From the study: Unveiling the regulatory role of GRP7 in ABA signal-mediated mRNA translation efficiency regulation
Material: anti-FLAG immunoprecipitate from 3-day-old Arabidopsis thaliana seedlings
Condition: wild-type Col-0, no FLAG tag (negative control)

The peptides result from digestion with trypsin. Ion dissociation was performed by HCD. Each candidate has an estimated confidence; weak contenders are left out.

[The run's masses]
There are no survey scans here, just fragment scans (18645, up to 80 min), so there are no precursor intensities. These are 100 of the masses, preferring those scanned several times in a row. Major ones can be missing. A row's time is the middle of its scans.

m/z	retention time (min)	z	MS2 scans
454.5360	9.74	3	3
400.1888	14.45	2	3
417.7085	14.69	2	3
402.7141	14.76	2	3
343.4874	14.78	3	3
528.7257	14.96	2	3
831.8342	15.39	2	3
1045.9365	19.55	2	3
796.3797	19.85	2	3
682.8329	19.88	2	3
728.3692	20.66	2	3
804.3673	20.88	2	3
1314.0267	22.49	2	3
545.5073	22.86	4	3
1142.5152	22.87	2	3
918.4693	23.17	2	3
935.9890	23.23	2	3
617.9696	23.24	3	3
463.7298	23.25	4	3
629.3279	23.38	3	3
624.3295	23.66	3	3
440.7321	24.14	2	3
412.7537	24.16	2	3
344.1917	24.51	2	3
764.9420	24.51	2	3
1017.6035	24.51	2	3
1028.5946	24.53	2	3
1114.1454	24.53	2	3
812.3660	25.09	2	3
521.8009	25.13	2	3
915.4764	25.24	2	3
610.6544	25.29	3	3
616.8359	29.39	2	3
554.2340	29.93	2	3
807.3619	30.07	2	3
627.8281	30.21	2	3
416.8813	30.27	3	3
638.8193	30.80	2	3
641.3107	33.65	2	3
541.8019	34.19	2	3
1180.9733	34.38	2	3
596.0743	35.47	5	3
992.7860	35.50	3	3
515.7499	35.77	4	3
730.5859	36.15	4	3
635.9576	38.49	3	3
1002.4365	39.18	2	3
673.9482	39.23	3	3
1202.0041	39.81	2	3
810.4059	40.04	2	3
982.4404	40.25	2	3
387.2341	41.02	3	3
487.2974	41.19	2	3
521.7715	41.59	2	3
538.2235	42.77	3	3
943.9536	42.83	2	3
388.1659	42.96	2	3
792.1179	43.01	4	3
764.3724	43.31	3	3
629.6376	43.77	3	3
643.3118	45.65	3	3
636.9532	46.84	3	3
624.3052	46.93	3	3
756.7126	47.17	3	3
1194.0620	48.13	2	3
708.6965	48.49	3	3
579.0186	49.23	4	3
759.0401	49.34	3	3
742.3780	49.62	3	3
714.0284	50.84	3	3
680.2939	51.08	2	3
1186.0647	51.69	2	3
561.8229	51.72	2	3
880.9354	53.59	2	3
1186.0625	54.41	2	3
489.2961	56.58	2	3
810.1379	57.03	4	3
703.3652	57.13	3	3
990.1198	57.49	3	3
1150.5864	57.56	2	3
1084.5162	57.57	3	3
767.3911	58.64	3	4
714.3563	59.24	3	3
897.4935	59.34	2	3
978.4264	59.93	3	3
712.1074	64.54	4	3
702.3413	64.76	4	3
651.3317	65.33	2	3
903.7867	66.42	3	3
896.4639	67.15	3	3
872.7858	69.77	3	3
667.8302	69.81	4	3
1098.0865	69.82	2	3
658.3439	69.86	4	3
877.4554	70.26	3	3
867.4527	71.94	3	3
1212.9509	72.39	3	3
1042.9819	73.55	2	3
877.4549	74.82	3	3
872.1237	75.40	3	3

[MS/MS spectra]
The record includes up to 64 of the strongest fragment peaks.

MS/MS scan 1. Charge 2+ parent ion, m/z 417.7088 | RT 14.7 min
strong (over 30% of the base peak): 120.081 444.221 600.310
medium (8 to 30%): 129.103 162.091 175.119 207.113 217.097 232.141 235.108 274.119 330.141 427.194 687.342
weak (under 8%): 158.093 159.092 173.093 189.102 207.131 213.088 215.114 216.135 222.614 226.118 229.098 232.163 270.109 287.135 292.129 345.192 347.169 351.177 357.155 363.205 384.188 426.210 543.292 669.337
Annotation: 175.12 -> y1 +R | 347.17 -> y2 +D[+57.0215] | 444.22 -> y3 +P | 543.29 -> y4 +V | 600.31 -> y5 +G | 687.34 -> y6 +S | 235.11 -> b2 +FS | 292.13 -> b3 +G | 158.09 -> y1-NH3 | 330.14 -> y2-NH3 | 426.21 -> y3-H2O | 427.19 -> y3-NH3 | 669.34 -> y6-H2O | 217.10 -> b2-H2O | 274.12 -> b3-H2O | 207.11 -> a2 | 270.11 -> internal PD[+57.0215] | 120.08 -> immonium F
Top candidate: FSGVPD[+57.0215]R
Certainty: 0.70

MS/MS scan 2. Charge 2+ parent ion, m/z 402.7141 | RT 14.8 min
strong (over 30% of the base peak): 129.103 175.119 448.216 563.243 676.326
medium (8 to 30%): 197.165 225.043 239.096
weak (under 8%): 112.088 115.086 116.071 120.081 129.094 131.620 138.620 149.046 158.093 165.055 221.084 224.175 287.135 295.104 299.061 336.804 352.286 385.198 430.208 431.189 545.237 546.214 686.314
Annotation: 175.12 -> y1 +R | 448.22 -> y4 +GSE | 563.24 -> y5 +D | 676.33 -> y6 +I | 158.09 -> y1-NH3 | 287.14 -> y2-NH3 | 430.21 -> y4-H2O | 431.19 -> y4-NH3 | 545.24 -> y5-H2O | 546.21 -> y5-NH3 | 224.18 -> b2-H2O | 112.09 -> immonium R-NH3
Top candidate: KIDGSER
Certainty: 0.99

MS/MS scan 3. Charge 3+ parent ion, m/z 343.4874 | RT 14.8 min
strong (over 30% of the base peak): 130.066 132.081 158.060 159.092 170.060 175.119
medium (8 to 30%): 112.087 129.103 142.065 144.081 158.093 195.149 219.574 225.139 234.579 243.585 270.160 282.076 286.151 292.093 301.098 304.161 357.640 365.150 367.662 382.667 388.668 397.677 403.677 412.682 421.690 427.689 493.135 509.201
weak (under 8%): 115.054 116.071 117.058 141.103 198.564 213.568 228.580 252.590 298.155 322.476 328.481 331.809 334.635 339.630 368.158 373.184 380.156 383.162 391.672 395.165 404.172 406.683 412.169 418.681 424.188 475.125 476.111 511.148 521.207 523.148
Annotation: 175.12 -> y1 +R | 304.16 -> y2 +E | 301.10 -> y5(2+) +D[+37.9469]GS | 357.64 -> y6(2+) +I | 421.69 -> y7(2+) +K | 158.09 -> b2(2+) +WK | 286.15 -> y2-H2O | 373.18 -> y3-H2O | 292.09 -> y5-H2O(2+) | 412.68 -> y7-H2O(2+) | 298.16 -> b2-NH3 | 112.09 -> immonium R-NH3 | 159.09 -> immonium W
Top candidate: WKIDGSER plus a calcium ion in place of two protons (+37.947 Da), site not determined
Certainty: 0.90

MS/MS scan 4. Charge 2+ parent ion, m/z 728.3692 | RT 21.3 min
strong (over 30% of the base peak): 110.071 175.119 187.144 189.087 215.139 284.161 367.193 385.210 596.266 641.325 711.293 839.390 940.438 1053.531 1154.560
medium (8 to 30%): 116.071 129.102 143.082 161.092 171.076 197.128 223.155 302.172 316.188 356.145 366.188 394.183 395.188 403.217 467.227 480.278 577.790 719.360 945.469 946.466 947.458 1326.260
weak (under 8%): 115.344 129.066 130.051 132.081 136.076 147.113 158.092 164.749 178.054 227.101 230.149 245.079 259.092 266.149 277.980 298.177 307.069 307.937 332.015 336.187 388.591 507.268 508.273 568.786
Annotation: 175.12 -> y1 +R | 467.23 -> y3 +YE | 596.27 -> y4 +E | 711.29 -> y5 +D | 839.39 -> y6 +K | 940.44 -> y7 +T | 1053.53 -> y8 +L | 1154.56 -> y9 +T | 577.79 -> y9(2+) | 189.09 -> b2 +ST | 302.17 -> b3 +L | 403.22 -> b4 +T | 641.33 -> b11(2+) | 158.09 -> y1-NH3 | 568.79 -> y9-H2O(2+) | 171.08 -> b2-H2O | 284.16 -> b3-H2O | 385.21 -> b4-H2O | 161.09 -> a2 | 719.36 -> p-H2O(2+) | 187.14 -> internal TL-CO | 197.13 -> internal TL-H2O | 215.14 -> internal TL | 230.15 -> internal TK | 245.08 -> internal DE | 298.18 -> internal TLT-H2O | 316.19 -> internal TLT | 136.08 -> immonium Y
Top candidate: STLTLTKDEYER
Certainty: 0.99

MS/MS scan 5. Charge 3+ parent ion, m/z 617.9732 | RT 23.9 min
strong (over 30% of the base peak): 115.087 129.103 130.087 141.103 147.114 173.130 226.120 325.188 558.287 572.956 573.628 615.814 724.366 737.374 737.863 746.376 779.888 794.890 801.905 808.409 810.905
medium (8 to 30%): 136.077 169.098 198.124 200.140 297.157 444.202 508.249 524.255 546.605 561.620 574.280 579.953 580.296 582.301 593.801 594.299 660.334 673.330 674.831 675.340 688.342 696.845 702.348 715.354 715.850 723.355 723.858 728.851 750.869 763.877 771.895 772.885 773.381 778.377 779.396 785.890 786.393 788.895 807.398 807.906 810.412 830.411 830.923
Annotation: 147.11 -> y1 +K | 728.85 -> y12(2+) | 778.38 -> y13(2+) +V | 594.30 -> y15(3+) +PQ | 169.10 -> b2 +AP | 297.16 -> b3 +Q | 660.33 -> b6 +VYT | 129.10 -> y1-H2O | 130.09 -> y1-NH3 | 200.14 -> y2-H2O | 141.10 -> a2 | 136.08 -> immonium Y
Top candidate: APQVYTIPPPKEQM[+15.9949]AK + a potassium ion in place of a proton (+37.956 Da) (site open)
Certainty: 0.35

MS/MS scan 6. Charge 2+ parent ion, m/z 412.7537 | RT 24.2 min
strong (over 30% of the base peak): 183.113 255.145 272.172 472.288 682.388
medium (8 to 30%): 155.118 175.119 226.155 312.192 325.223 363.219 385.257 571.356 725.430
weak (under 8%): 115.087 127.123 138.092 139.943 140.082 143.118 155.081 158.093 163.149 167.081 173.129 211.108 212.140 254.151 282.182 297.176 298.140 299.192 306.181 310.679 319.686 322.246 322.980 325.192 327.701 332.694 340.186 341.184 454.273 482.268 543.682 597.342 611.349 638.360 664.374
Annotation: 175.12 -> y1 +R | 272.17 -> y2 +P | 385.26 -> y3 +L | 472.29 -> y4 +S | 571.36 -> y5 +V | 327.70 -> y6(2+) +T[-18.0106] | 725.43 -> y7 +A | 363.22 -> y7(2+) | 254.15 -> b3 +VAT[-18.0106] | 158.09 -> y1-NH3 | 255.15 -> y2-NH3 | 143.12 -> a2 | 226.16 -> a3 | 155.08 -> internal AT[-18.0106] | 155.12 -> internal T[-18.0106]V-CO | 183.11 -> internal T[-18.0106]V | 341.18 -> internal AT[-18.0106]VS
Top candidate: VAT[-18.0106]VSLPR
Certainty: 0.90
From: Trypsin (P00761, Sus scrofa), a common contaminant

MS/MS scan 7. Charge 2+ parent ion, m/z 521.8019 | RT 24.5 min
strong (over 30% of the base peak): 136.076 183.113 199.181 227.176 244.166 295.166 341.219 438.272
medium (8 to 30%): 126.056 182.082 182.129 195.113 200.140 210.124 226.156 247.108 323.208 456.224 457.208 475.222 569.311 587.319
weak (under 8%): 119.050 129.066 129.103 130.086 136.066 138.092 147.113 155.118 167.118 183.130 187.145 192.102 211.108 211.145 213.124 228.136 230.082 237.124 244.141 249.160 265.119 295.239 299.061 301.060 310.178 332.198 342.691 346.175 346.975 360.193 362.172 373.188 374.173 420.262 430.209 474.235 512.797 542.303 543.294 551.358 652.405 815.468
Annotation: 147.11 -> y1 +K | 244.17 -> y2 +P | 341.22 -> y3 +P | 438.27 -> y4 +P | 551.36 -> y5 +I | 652.41 -> y6 +T | 815.47 -> y7 +Y | 228.14 -> b2 +QV | 129.10 -> y1-H2O | 130.09 -> y1-NH3 | 226.16 -> y2-H2O | 323.21 -> y3-H2O | 420.26 -> y4-H2O | 210.12 -> b2-H2O | 211.11 -> b2-NH3 | 373.19 -> b3-H2O | 374.17 -> b3-NH3 | 474.24 -> b4-H2O | 475.22 -> b4-NH3 | 587.32 -> b5-H2O | 200.14 -> a2 | 512.80 -> p-H2O(2+) | 167.12 -> internal PP-CO | 195.11 -> internal PP | 211.15 -> internal IP | 237.12 -> internal YT-CO | 247.11 -> internal YT-H2O | 265.12 -> internal YT | 136.08 -> immonium Y
Top candidate: QVYTIPPPK
Certainty: 0.99

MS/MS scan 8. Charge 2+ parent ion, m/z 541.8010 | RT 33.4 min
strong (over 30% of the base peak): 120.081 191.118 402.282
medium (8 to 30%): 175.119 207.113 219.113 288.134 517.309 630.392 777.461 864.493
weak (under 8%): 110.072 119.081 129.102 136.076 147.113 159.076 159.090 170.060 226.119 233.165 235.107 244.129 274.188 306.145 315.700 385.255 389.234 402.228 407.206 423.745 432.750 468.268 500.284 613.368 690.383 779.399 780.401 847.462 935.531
Annotation: 175.12 -> y1 +R | 274.19 -> y2 +V | 402.28 -> y3 +K | 517.31 -> y4 +D | 630.39 -> y5 +I | 315.70 -> y5(2+) | 777.46 -> y6 +F | 389.23 -> y6(2+) | 864.49 -> y7 +S | 432.75 -> y7(2+) | 935.53 -> y8 +A | 468.27 -> y8(2+) | 219.11 -> b2 +FA | 306.15 -> b3 +S | 385.26 -> y3-NH3 | 500.28 -> y4-NH3 | 613.37 -> y5-NH3 | 847.46 -> y7-NH3 | 423.75 -> y7-H2O(2+) | 288.13 -> b3-H2O | 191.12 -> a2 | 159.08 -> internal AS | 207.11 -> internal SF-CO | 235.11 -> internal SF | 244.13 -> internal DK | 120.08 -> immonium F
Top candidate: FASFIDKVR
Certainty: 0.99
From: Keratin, type II cytoskeletal 2 epidermal (KRT2, P35908, Homo sapiens) (or a close relative), a common contaminant

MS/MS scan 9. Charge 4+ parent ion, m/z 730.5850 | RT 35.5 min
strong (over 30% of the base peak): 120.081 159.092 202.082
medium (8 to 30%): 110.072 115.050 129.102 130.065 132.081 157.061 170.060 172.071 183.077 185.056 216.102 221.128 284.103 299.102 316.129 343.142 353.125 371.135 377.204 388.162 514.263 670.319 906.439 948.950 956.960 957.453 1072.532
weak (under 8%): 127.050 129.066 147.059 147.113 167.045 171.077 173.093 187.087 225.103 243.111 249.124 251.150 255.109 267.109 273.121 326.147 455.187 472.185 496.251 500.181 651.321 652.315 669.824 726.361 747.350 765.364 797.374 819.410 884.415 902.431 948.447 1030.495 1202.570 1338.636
Annotation: 147.11 -> y1 +K | 377.20 -> y3 +TE | 514.26 -> y4 +H | 651.32 -> y5 +H | 765.36 -> y6 +N | 902.43 -> y7 +H | 1072.53 -> y9 +GL | 1338.64 -> y11 +HE | 669.82 -> y11(2+) | 726.36 -> y12(2+) +L | 819.41 -> y14(2+) +SV | 906.44 -> y15(2+) +C[+71.0371] | 956.96 -> y16(2+) +T | 1030.50 -> y17(2+) +F | 202.08 -> b2 +SN | 388.16 -> b3 +W | 129.10 -> y1-H2O | 496.25 -> y4-H2O | 249.12 -> y4-NH3(2+) | 747.35 -> y6-H2O | 884.42 -> y7-H2O | 948.45 -> y16-NH3(2+) | 185.06 -> b2-NH3 | 371.14 -> b3-NH3 | 500.18 -> b4-NH3 | 129.07 -> internal AG | 172.07 -> internal GN | 243.11 -> internal AGN | 251.15 -> internal LH | 255.11 -> internal GNT-H2O | 267.11 -> internal HE | 273.12 -> internal GNT | 316.13 -> internal WE | 110.07 -> immonium H | 120.08 -> immonium F | 159.09 -> immonium W | 670.32 -> y11(2+) iso1 | 948.95 -> y16-NH3(2+) iso1 | 957.45 -> y16(2+) iso1
Top candidate: SNWEAGNTFTC[+71.0371]SVLHEGLHNHHTEK
Certainty: 0.90

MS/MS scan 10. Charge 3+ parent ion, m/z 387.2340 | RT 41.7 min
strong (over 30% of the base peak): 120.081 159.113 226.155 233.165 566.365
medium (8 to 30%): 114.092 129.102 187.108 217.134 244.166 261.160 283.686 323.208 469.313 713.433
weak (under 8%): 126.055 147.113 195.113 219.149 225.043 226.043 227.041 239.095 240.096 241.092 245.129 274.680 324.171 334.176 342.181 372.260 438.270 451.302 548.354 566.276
Annotation: 147.11 -> y1 +K | 244.17 -> y2 +P | 372.26 -> y3 +K | 469.31 -> y4 +P | 566.37 -> y5 +P | 283.69 -> y5(2+) | 713.43 -> y6 +F | 187.11 -> b2 +SV | 334.18 -> b3 +F | 129.10 -> y1-H2O | 226.16 -> y2-H2O | 451.30 -> y4-H2O | 159.11 -> a2 | 195.11 -> internal PP | 217.13 -> internal FP-CO | 233.17 -> internal FI-CO | 245.13 -> internal FP | 261.16 -> internal FI | 323.21 -> internal PPK | 342.18 -> internal FPP | 120.08 -> immonium F
Top candidate: SVFIFPPKPK
Certainty: 0.99

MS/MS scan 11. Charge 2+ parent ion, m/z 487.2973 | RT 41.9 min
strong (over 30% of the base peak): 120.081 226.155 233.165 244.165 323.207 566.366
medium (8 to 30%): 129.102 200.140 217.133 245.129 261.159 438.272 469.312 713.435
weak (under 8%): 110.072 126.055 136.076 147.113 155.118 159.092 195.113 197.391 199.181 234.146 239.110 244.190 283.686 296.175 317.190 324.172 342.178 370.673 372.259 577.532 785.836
Relative to scan 10, the neutral mass is about 186.10 Da lighter. Shared peaks include that scan's y1, y2, y3, y4, y5, y5(2+) and y6.
Annotation: 147.11 -> y1 +K | 244.17 -> y2 +P | 372.26 -> y3 +K | 469.31 -> y4 +P | 566.37 -> y5 +P | 283.69 -> y5(2+) | 713.44 -> y6 +F | 261.16 -> b2 +FI | 129.10 -> y1-H2O | 226.16 -> y2-H2O | 233.17 -> a2 | 195.11 -> internal PP | 217.13 -> internal FP-CO | 245.13 -> internal FP | 323.21 -> internal PPK | 342.18 -> internal FPP | 120.08 -> immonium F
Top candidate: FIFPPKPK
Certainty: 0.99

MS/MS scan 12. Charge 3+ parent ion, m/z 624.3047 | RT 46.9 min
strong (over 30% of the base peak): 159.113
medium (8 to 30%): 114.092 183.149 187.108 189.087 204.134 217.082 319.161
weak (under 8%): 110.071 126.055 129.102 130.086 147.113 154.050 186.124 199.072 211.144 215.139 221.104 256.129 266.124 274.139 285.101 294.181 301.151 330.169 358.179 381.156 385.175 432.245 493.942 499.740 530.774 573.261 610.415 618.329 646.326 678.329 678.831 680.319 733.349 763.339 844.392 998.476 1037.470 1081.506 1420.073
Annotation: 147.11 -> y1 +K | 204.13 -> y2 +G | 319.16 -> y3 +N[+0.9840] | 432.25 -> y4 +L | 618.33 -> y5 +W | 733.35 -> y6 +D | 998.48 -> y8 +HQ | 499.74 -> y8(2+) | 573.26 -> y9(2+) +M[+15.9949] | 678.33 -> y11(2+) +PI | 187.11 -> b2 +SV | 274.14 -> b3 +S | 129.10 -> y1-H2O | 130.09 -> y1-NH3 | 186.12 -> y2-H2O | 301.15 -> y5-NH3(2+) | 358.18 -> y6-H2O(2+) | 844.39 -> y7-NH3 | 1081.51 -> y9-CH4SO | 646.33 -> y11-CH4SO(2+) | 256.13 -> b3-H2O | 385.18 -> b4-H2O | 159.11 -> a2 | 183.15 -> internal LP-CO | 189.09 -> internal SE-CO | 199.07 -> internal SE-H2O | 211.14 -> internal LP | 217.08 -> internal SE | 266.12 -> internal HQ | 285.10 -> internal M[+15.9949]H | 330.17 -> internal SEL | 110.07 -> immonium H | 678.83 -> y11(2+) iso1
Top candidate: SVSELPIM[+15.9949]HQDWLN[+0.9840]GK
Certainty: 0.99

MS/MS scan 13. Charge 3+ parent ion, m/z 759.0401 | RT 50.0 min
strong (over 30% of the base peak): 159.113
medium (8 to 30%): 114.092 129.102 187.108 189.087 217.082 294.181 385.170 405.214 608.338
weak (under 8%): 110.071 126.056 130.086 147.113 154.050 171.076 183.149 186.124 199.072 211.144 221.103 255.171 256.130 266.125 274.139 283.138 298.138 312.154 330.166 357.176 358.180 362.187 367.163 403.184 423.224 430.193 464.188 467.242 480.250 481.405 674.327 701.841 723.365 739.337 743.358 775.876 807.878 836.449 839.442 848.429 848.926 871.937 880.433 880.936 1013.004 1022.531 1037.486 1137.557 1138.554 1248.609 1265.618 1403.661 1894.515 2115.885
Compared with scan 12, the neutral mass is about 404.21 Da heavier. Shared peaks include that scan's b2, b3 and y1. Shifted by that mass: scan 12's y2 to 608.34 (y5 here), y3 to 723.37 (y6 here), y4 to 836.45 (y7 here), y5 to 1022.53 (y8 here), y6 to 1137.56 (y9 here).
Annotation: 147.11 -> y1 +K | 294.18 -> y2 +F | 423.22 -> y3 +E | 608.34 -> y5 +GK | 723.37 -> y6 +N[+0.9840] | 362.19 -> y6(2+) | 836.45 -> y7 +L | 1022.53 -> y8 +W | 1137.56 -> y9 +D | 1265.62 -> y10 +Q | 701.84 -> y11(2+) +H | 880.43 -> y14(2+) +PIM[+15.9949] | 187.11 -> b2 +SV | 274.14 -> b3 +S | 403.18 -> b4 +E | 1138.55 -> b10 | 129.10 -> y1-H2O | 130.09 -> y1-NH3 | 405.21 -> y3-H2O | 848.43 -> y14-CH4SO(2+) | 256.13 -> b3-H2O | 385.17 -> b4-H2O | 159.11 -> a2 | 183.15 -> internal LP-CO | 186.12 -> internal GK | 189.09 -> internal SE-CO | 199.07 -> internal SE-H2O | 211.14 -> internal LP | 217.08 -> internal SE | 266.13 -> internal HQ | 312.15 -> internal SEL-H2O | 330.17 -> internal SEL | 358.18 -> internal PIM[+15.9949] | 430.19 -> internal N[+0.9840]GKE | 110.07 -> immonium H | 848.93 -> y14-CH4SO(2+) iso1 | 880.94 -> y14(2+) iso1
Top candidate: SVSELPIM[+15.9949]HQDWLN[+0.9840]GKEFK
Certainty: 0.99

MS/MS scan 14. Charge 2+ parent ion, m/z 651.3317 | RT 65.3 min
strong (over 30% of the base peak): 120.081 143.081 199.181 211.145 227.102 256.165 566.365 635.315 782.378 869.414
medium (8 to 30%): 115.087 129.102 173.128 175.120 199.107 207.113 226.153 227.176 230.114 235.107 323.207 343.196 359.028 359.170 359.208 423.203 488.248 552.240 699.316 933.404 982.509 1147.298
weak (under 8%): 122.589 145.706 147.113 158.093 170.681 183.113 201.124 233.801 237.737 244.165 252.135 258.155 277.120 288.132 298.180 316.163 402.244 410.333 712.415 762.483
Annotation: 175.12 -> y1 +R | 423.20 -> y3 +TM[+15.9949] | 552.24 -> y4 +E | 699.32 -> y5 +F | 933.40 -> y7 +SF | 143.08 -> b2 +AA | 256.17 -> b3 +L | 158.09 -> y1-NH3 | 258.16 -> y2-CH4SO | 488.25 -> y4-CH4SO | 635.32 -> y5-CH4SO | 782.38 -> y6-CH4SO | 869.41 -> y7-CH4SO | 115.09 -> a2 | 120.08 -> immonium F
Top candidate: AALLSFFETM[+15.9949]R
Certainty: 0.99
From: 11-beta-hydroxysteroid dehydrogenase 1A (HSD1, P0DKC5)

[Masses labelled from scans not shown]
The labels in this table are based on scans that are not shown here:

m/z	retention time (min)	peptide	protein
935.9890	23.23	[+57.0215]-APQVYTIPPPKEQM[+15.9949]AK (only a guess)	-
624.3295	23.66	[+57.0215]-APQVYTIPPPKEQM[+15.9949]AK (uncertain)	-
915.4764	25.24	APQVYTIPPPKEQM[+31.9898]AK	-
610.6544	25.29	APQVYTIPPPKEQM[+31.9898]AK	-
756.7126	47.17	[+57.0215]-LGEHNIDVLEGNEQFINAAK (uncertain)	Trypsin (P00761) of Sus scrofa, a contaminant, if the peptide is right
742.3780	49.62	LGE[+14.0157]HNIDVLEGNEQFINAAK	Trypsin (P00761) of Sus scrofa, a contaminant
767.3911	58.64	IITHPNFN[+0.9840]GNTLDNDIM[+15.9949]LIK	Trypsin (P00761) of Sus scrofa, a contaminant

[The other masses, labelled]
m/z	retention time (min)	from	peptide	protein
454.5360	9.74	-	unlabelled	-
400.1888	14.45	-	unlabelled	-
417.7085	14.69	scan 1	FSGVPD[+57.0215]R (uncertain)	-
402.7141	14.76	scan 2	KIDGSER	-
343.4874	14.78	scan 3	WKIDGSER plus a calcium ion in place of two protons (+37.947 Da), site not determined	-
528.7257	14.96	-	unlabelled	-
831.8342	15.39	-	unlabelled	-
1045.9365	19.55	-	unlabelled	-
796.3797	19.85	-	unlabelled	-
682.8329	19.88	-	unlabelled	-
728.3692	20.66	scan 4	STLTLTKDEYER	-
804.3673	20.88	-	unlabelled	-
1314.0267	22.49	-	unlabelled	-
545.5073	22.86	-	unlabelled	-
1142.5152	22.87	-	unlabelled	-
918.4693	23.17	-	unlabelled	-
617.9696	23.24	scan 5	APQVYTIPPPKEQM[+15.9949]AK with a potassium ion in place of a proton (+37.956 Da) (unlocalised) (only a guess)	-
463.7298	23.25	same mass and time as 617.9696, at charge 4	APQVYTIPPPKEQM[+15.9949]AK with a potassium ion in place of a proton (+37.956 Da) (unlocalised) (only a guess)	-
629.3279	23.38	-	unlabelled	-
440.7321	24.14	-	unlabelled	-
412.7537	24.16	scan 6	VAT[-18.0106]VSLPR	Trypsin (P00761) of Sus scrofa, a contaminant
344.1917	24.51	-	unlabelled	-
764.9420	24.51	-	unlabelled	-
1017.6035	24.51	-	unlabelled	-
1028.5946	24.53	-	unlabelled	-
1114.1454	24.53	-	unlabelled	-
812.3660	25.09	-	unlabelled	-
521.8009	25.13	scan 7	QVYTIPPPK	-
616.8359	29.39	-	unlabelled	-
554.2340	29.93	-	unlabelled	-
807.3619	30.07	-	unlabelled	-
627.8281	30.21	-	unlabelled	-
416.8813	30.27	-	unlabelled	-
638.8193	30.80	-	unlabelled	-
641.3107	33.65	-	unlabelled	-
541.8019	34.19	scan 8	FASFIDKVR	KRT2 of Homo sapiens (or a close relative), a contaminant
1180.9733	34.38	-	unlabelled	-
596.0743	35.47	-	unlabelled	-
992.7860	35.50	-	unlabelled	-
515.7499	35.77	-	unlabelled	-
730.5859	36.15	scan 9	SNWEAGNTFTC[+71.0371]SVLHEGLHNHHTEK	-
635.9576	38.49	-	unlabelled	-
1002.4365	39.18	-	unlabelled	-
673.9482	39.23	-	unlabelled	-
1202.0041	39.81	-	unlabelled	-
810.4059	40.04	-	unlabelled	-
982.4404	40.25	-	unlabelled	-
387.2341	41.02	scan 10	SVFIFPPKPK	-
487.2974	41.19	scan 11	FIFPPKPK	-
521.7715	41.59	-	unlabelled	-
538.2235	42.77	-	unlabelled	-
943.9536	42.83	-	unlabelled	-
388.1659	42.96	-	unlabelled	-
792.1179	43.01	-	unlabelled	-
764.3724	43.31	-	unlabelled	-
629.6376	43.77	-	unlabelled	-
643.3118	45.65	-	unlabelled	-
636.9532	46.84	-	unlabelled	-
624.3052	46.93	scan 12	SVSELPIM[+15.9949]HQDWLN[+0.9840]GK	-
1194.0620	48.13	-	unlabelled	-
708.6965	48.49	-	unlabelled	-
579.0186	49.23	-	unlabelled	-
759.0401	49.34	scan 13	SVSELPIM[+15.9949]HQDWLN[+0.9840]GKEFK	-
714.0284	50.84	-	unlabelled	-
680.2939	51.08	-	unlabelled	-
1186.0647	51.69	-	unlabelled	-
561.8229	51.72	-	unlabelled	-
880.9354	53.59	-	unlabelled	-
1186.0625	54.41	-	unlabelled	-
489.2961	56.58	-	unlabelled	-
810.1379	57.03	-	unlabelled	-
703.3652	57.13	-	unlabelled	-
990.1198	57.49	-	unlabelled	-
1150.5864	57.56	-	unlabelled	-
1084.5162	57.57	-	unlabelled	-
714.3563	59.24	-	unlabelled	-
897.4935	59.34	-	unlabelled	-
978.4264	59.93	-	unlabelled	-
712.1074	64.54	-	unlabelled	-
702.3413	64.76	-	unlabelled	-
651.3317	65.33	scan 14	AALLSFFETM[+15.9949]R	HSD1
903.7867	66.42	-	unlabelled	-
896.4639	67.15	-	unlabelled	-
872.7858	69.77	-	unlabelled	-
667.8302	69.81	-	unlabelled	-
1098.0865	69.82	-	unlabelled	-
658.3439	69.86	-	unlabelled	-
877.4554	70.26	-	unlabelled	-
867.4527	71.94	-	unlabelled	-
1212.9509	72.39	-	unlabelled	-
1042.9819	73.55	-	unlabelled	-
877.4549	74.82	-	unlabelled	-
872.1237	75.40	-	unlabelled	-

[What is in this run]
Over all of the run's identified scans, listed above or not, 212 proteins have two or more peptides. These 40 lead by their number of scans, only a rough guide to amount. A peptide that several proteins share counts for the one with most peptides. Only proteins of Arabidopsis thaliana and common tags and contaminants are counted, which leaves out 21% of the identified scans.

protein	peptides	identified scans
Keratin, type II cytoskeletal 1 (KRT1, P04264, Homo sapiens), a common contaminant	44	88
Keratin, type II cytoskeletal 2 epidermal (KRT2, P35908, Homo sapiens), a common contaminant	49	81
Keratin, type I cytoskeletal 10 (KRT10, P13645, Homo sapiens), a common contaminant	44	75
Trypsin (P00761, Sus scrofa), a common contaminant	14	66
Keratin, type I cytoskeletal 9 (KRT9, P35527, Homo sapiens), a common contaminant	32	60
11-beta-hydroxysteroid dehydrogenase 1A (HSD1, P0DKC5)	26	59
Oleosin 21.2 kDa (At5g40420, Q39165)	11	49
Isoleucine--tRNA ligase, cytoplasmic (At4g10320, F4JLM5)	35	41
Fructose-bisphosphate aldolase 8, cytosolic (FBA8, Q9LF98)	23	40
Nitrilase 1 (NIT1, P32961)	22	38
Ribulose bisphosphate carboxylase large chain (rbcL, O03042)	23	34
Oleosin 20.3 kDa (OL2, Q42431)	11	29
Oleosin 5 (At3g01570, Q9SS98)	7	26
Glutamate--tRNA ligase, cytoplasmic (At5g26710, O82462)	22	24
Keratin, type II cytoskeletal 5 (KRT5, P13647, Homo sapiens), a common contaminant	20	24
Keratin, type I cytoskeletal 14 (KRT14, P02533, Homo sapiens), a common contaminant	17	24
Glyceraldehyde-3-phosphate dehydrogenase GAPC2, cytosolic (GAPC2, Q9FX54)	16	23
Oleosin 18.5 kDa (At4g25140, P29525)	8	23
5-methyltetrahydropteroyltriglutamate--homocysteine methyltransferase 1 (MS1, O50008)	18	22
12S seed storage protein CRA1 (CRA1, P15455)	17	22
12S seed storage protein CRC (CRC, Q96318)	17	22
Catalase-3 (CAT3, Q42547)	16	21
Serine/arginine-rich splicing factor RS41 (RS41, P92966)	11	19
Hornerin (HRNR, Q86YZ3, Homo sapiens), a common contaminant	11	19
Phosphoserine aminotransferase 1, chloroplastic (PSAT1, Q96255)	14	18
Elongation factor 2 (LOS1, Q9ASR1)	14	18
Isocitrate lyase (ICL, P28297)	12	17
Probable 2,3-bisphosphoglycerate-independent phosphoglycerate mutase 2 (PGM2, Q9M9K1)	13	16
Actin-7 (ACT7, P53492)	11	16
DEAD-box ATP-dependent RNA helicase 3, chloroplastic (RH3, Q8L7S8)	15	15
Heat shock 70 kDa protein 1 (HSP70-1, P22953)	13	15
Nucleic acid-binding, OB-fold-like protein (At2g40660, Q93VB0)	12	15
Ribulose bisphosphate carboxylase small subunit 3B, chloroplastic (RBCS-3B, P10798) (or a close relative)	9	15
ADP,ATP carrier protein 1, mitochondrial (AAC1, P31167)	11	14
Keratin, type I cytoskeletal 16 (KRT16, P08779, Homo sapiens), a common contaminant	11	14
Adenosylhomocysteinase 1 (SAHH1, O23255)	12	13
Keratin, type II cytoskeletal 6A (KRT6A, P02538, Homo sapiens), a common contaminant	12	13
Albumin (ALB, P02768, Homo sapiens), a common contaminant	12	13
Alpha-S1-casein (CSN1S1, P02662, Bos taurus), a common contaminant	8	13
Beta-glucosidase 23 (BGLU23, Q9SR37)	11	12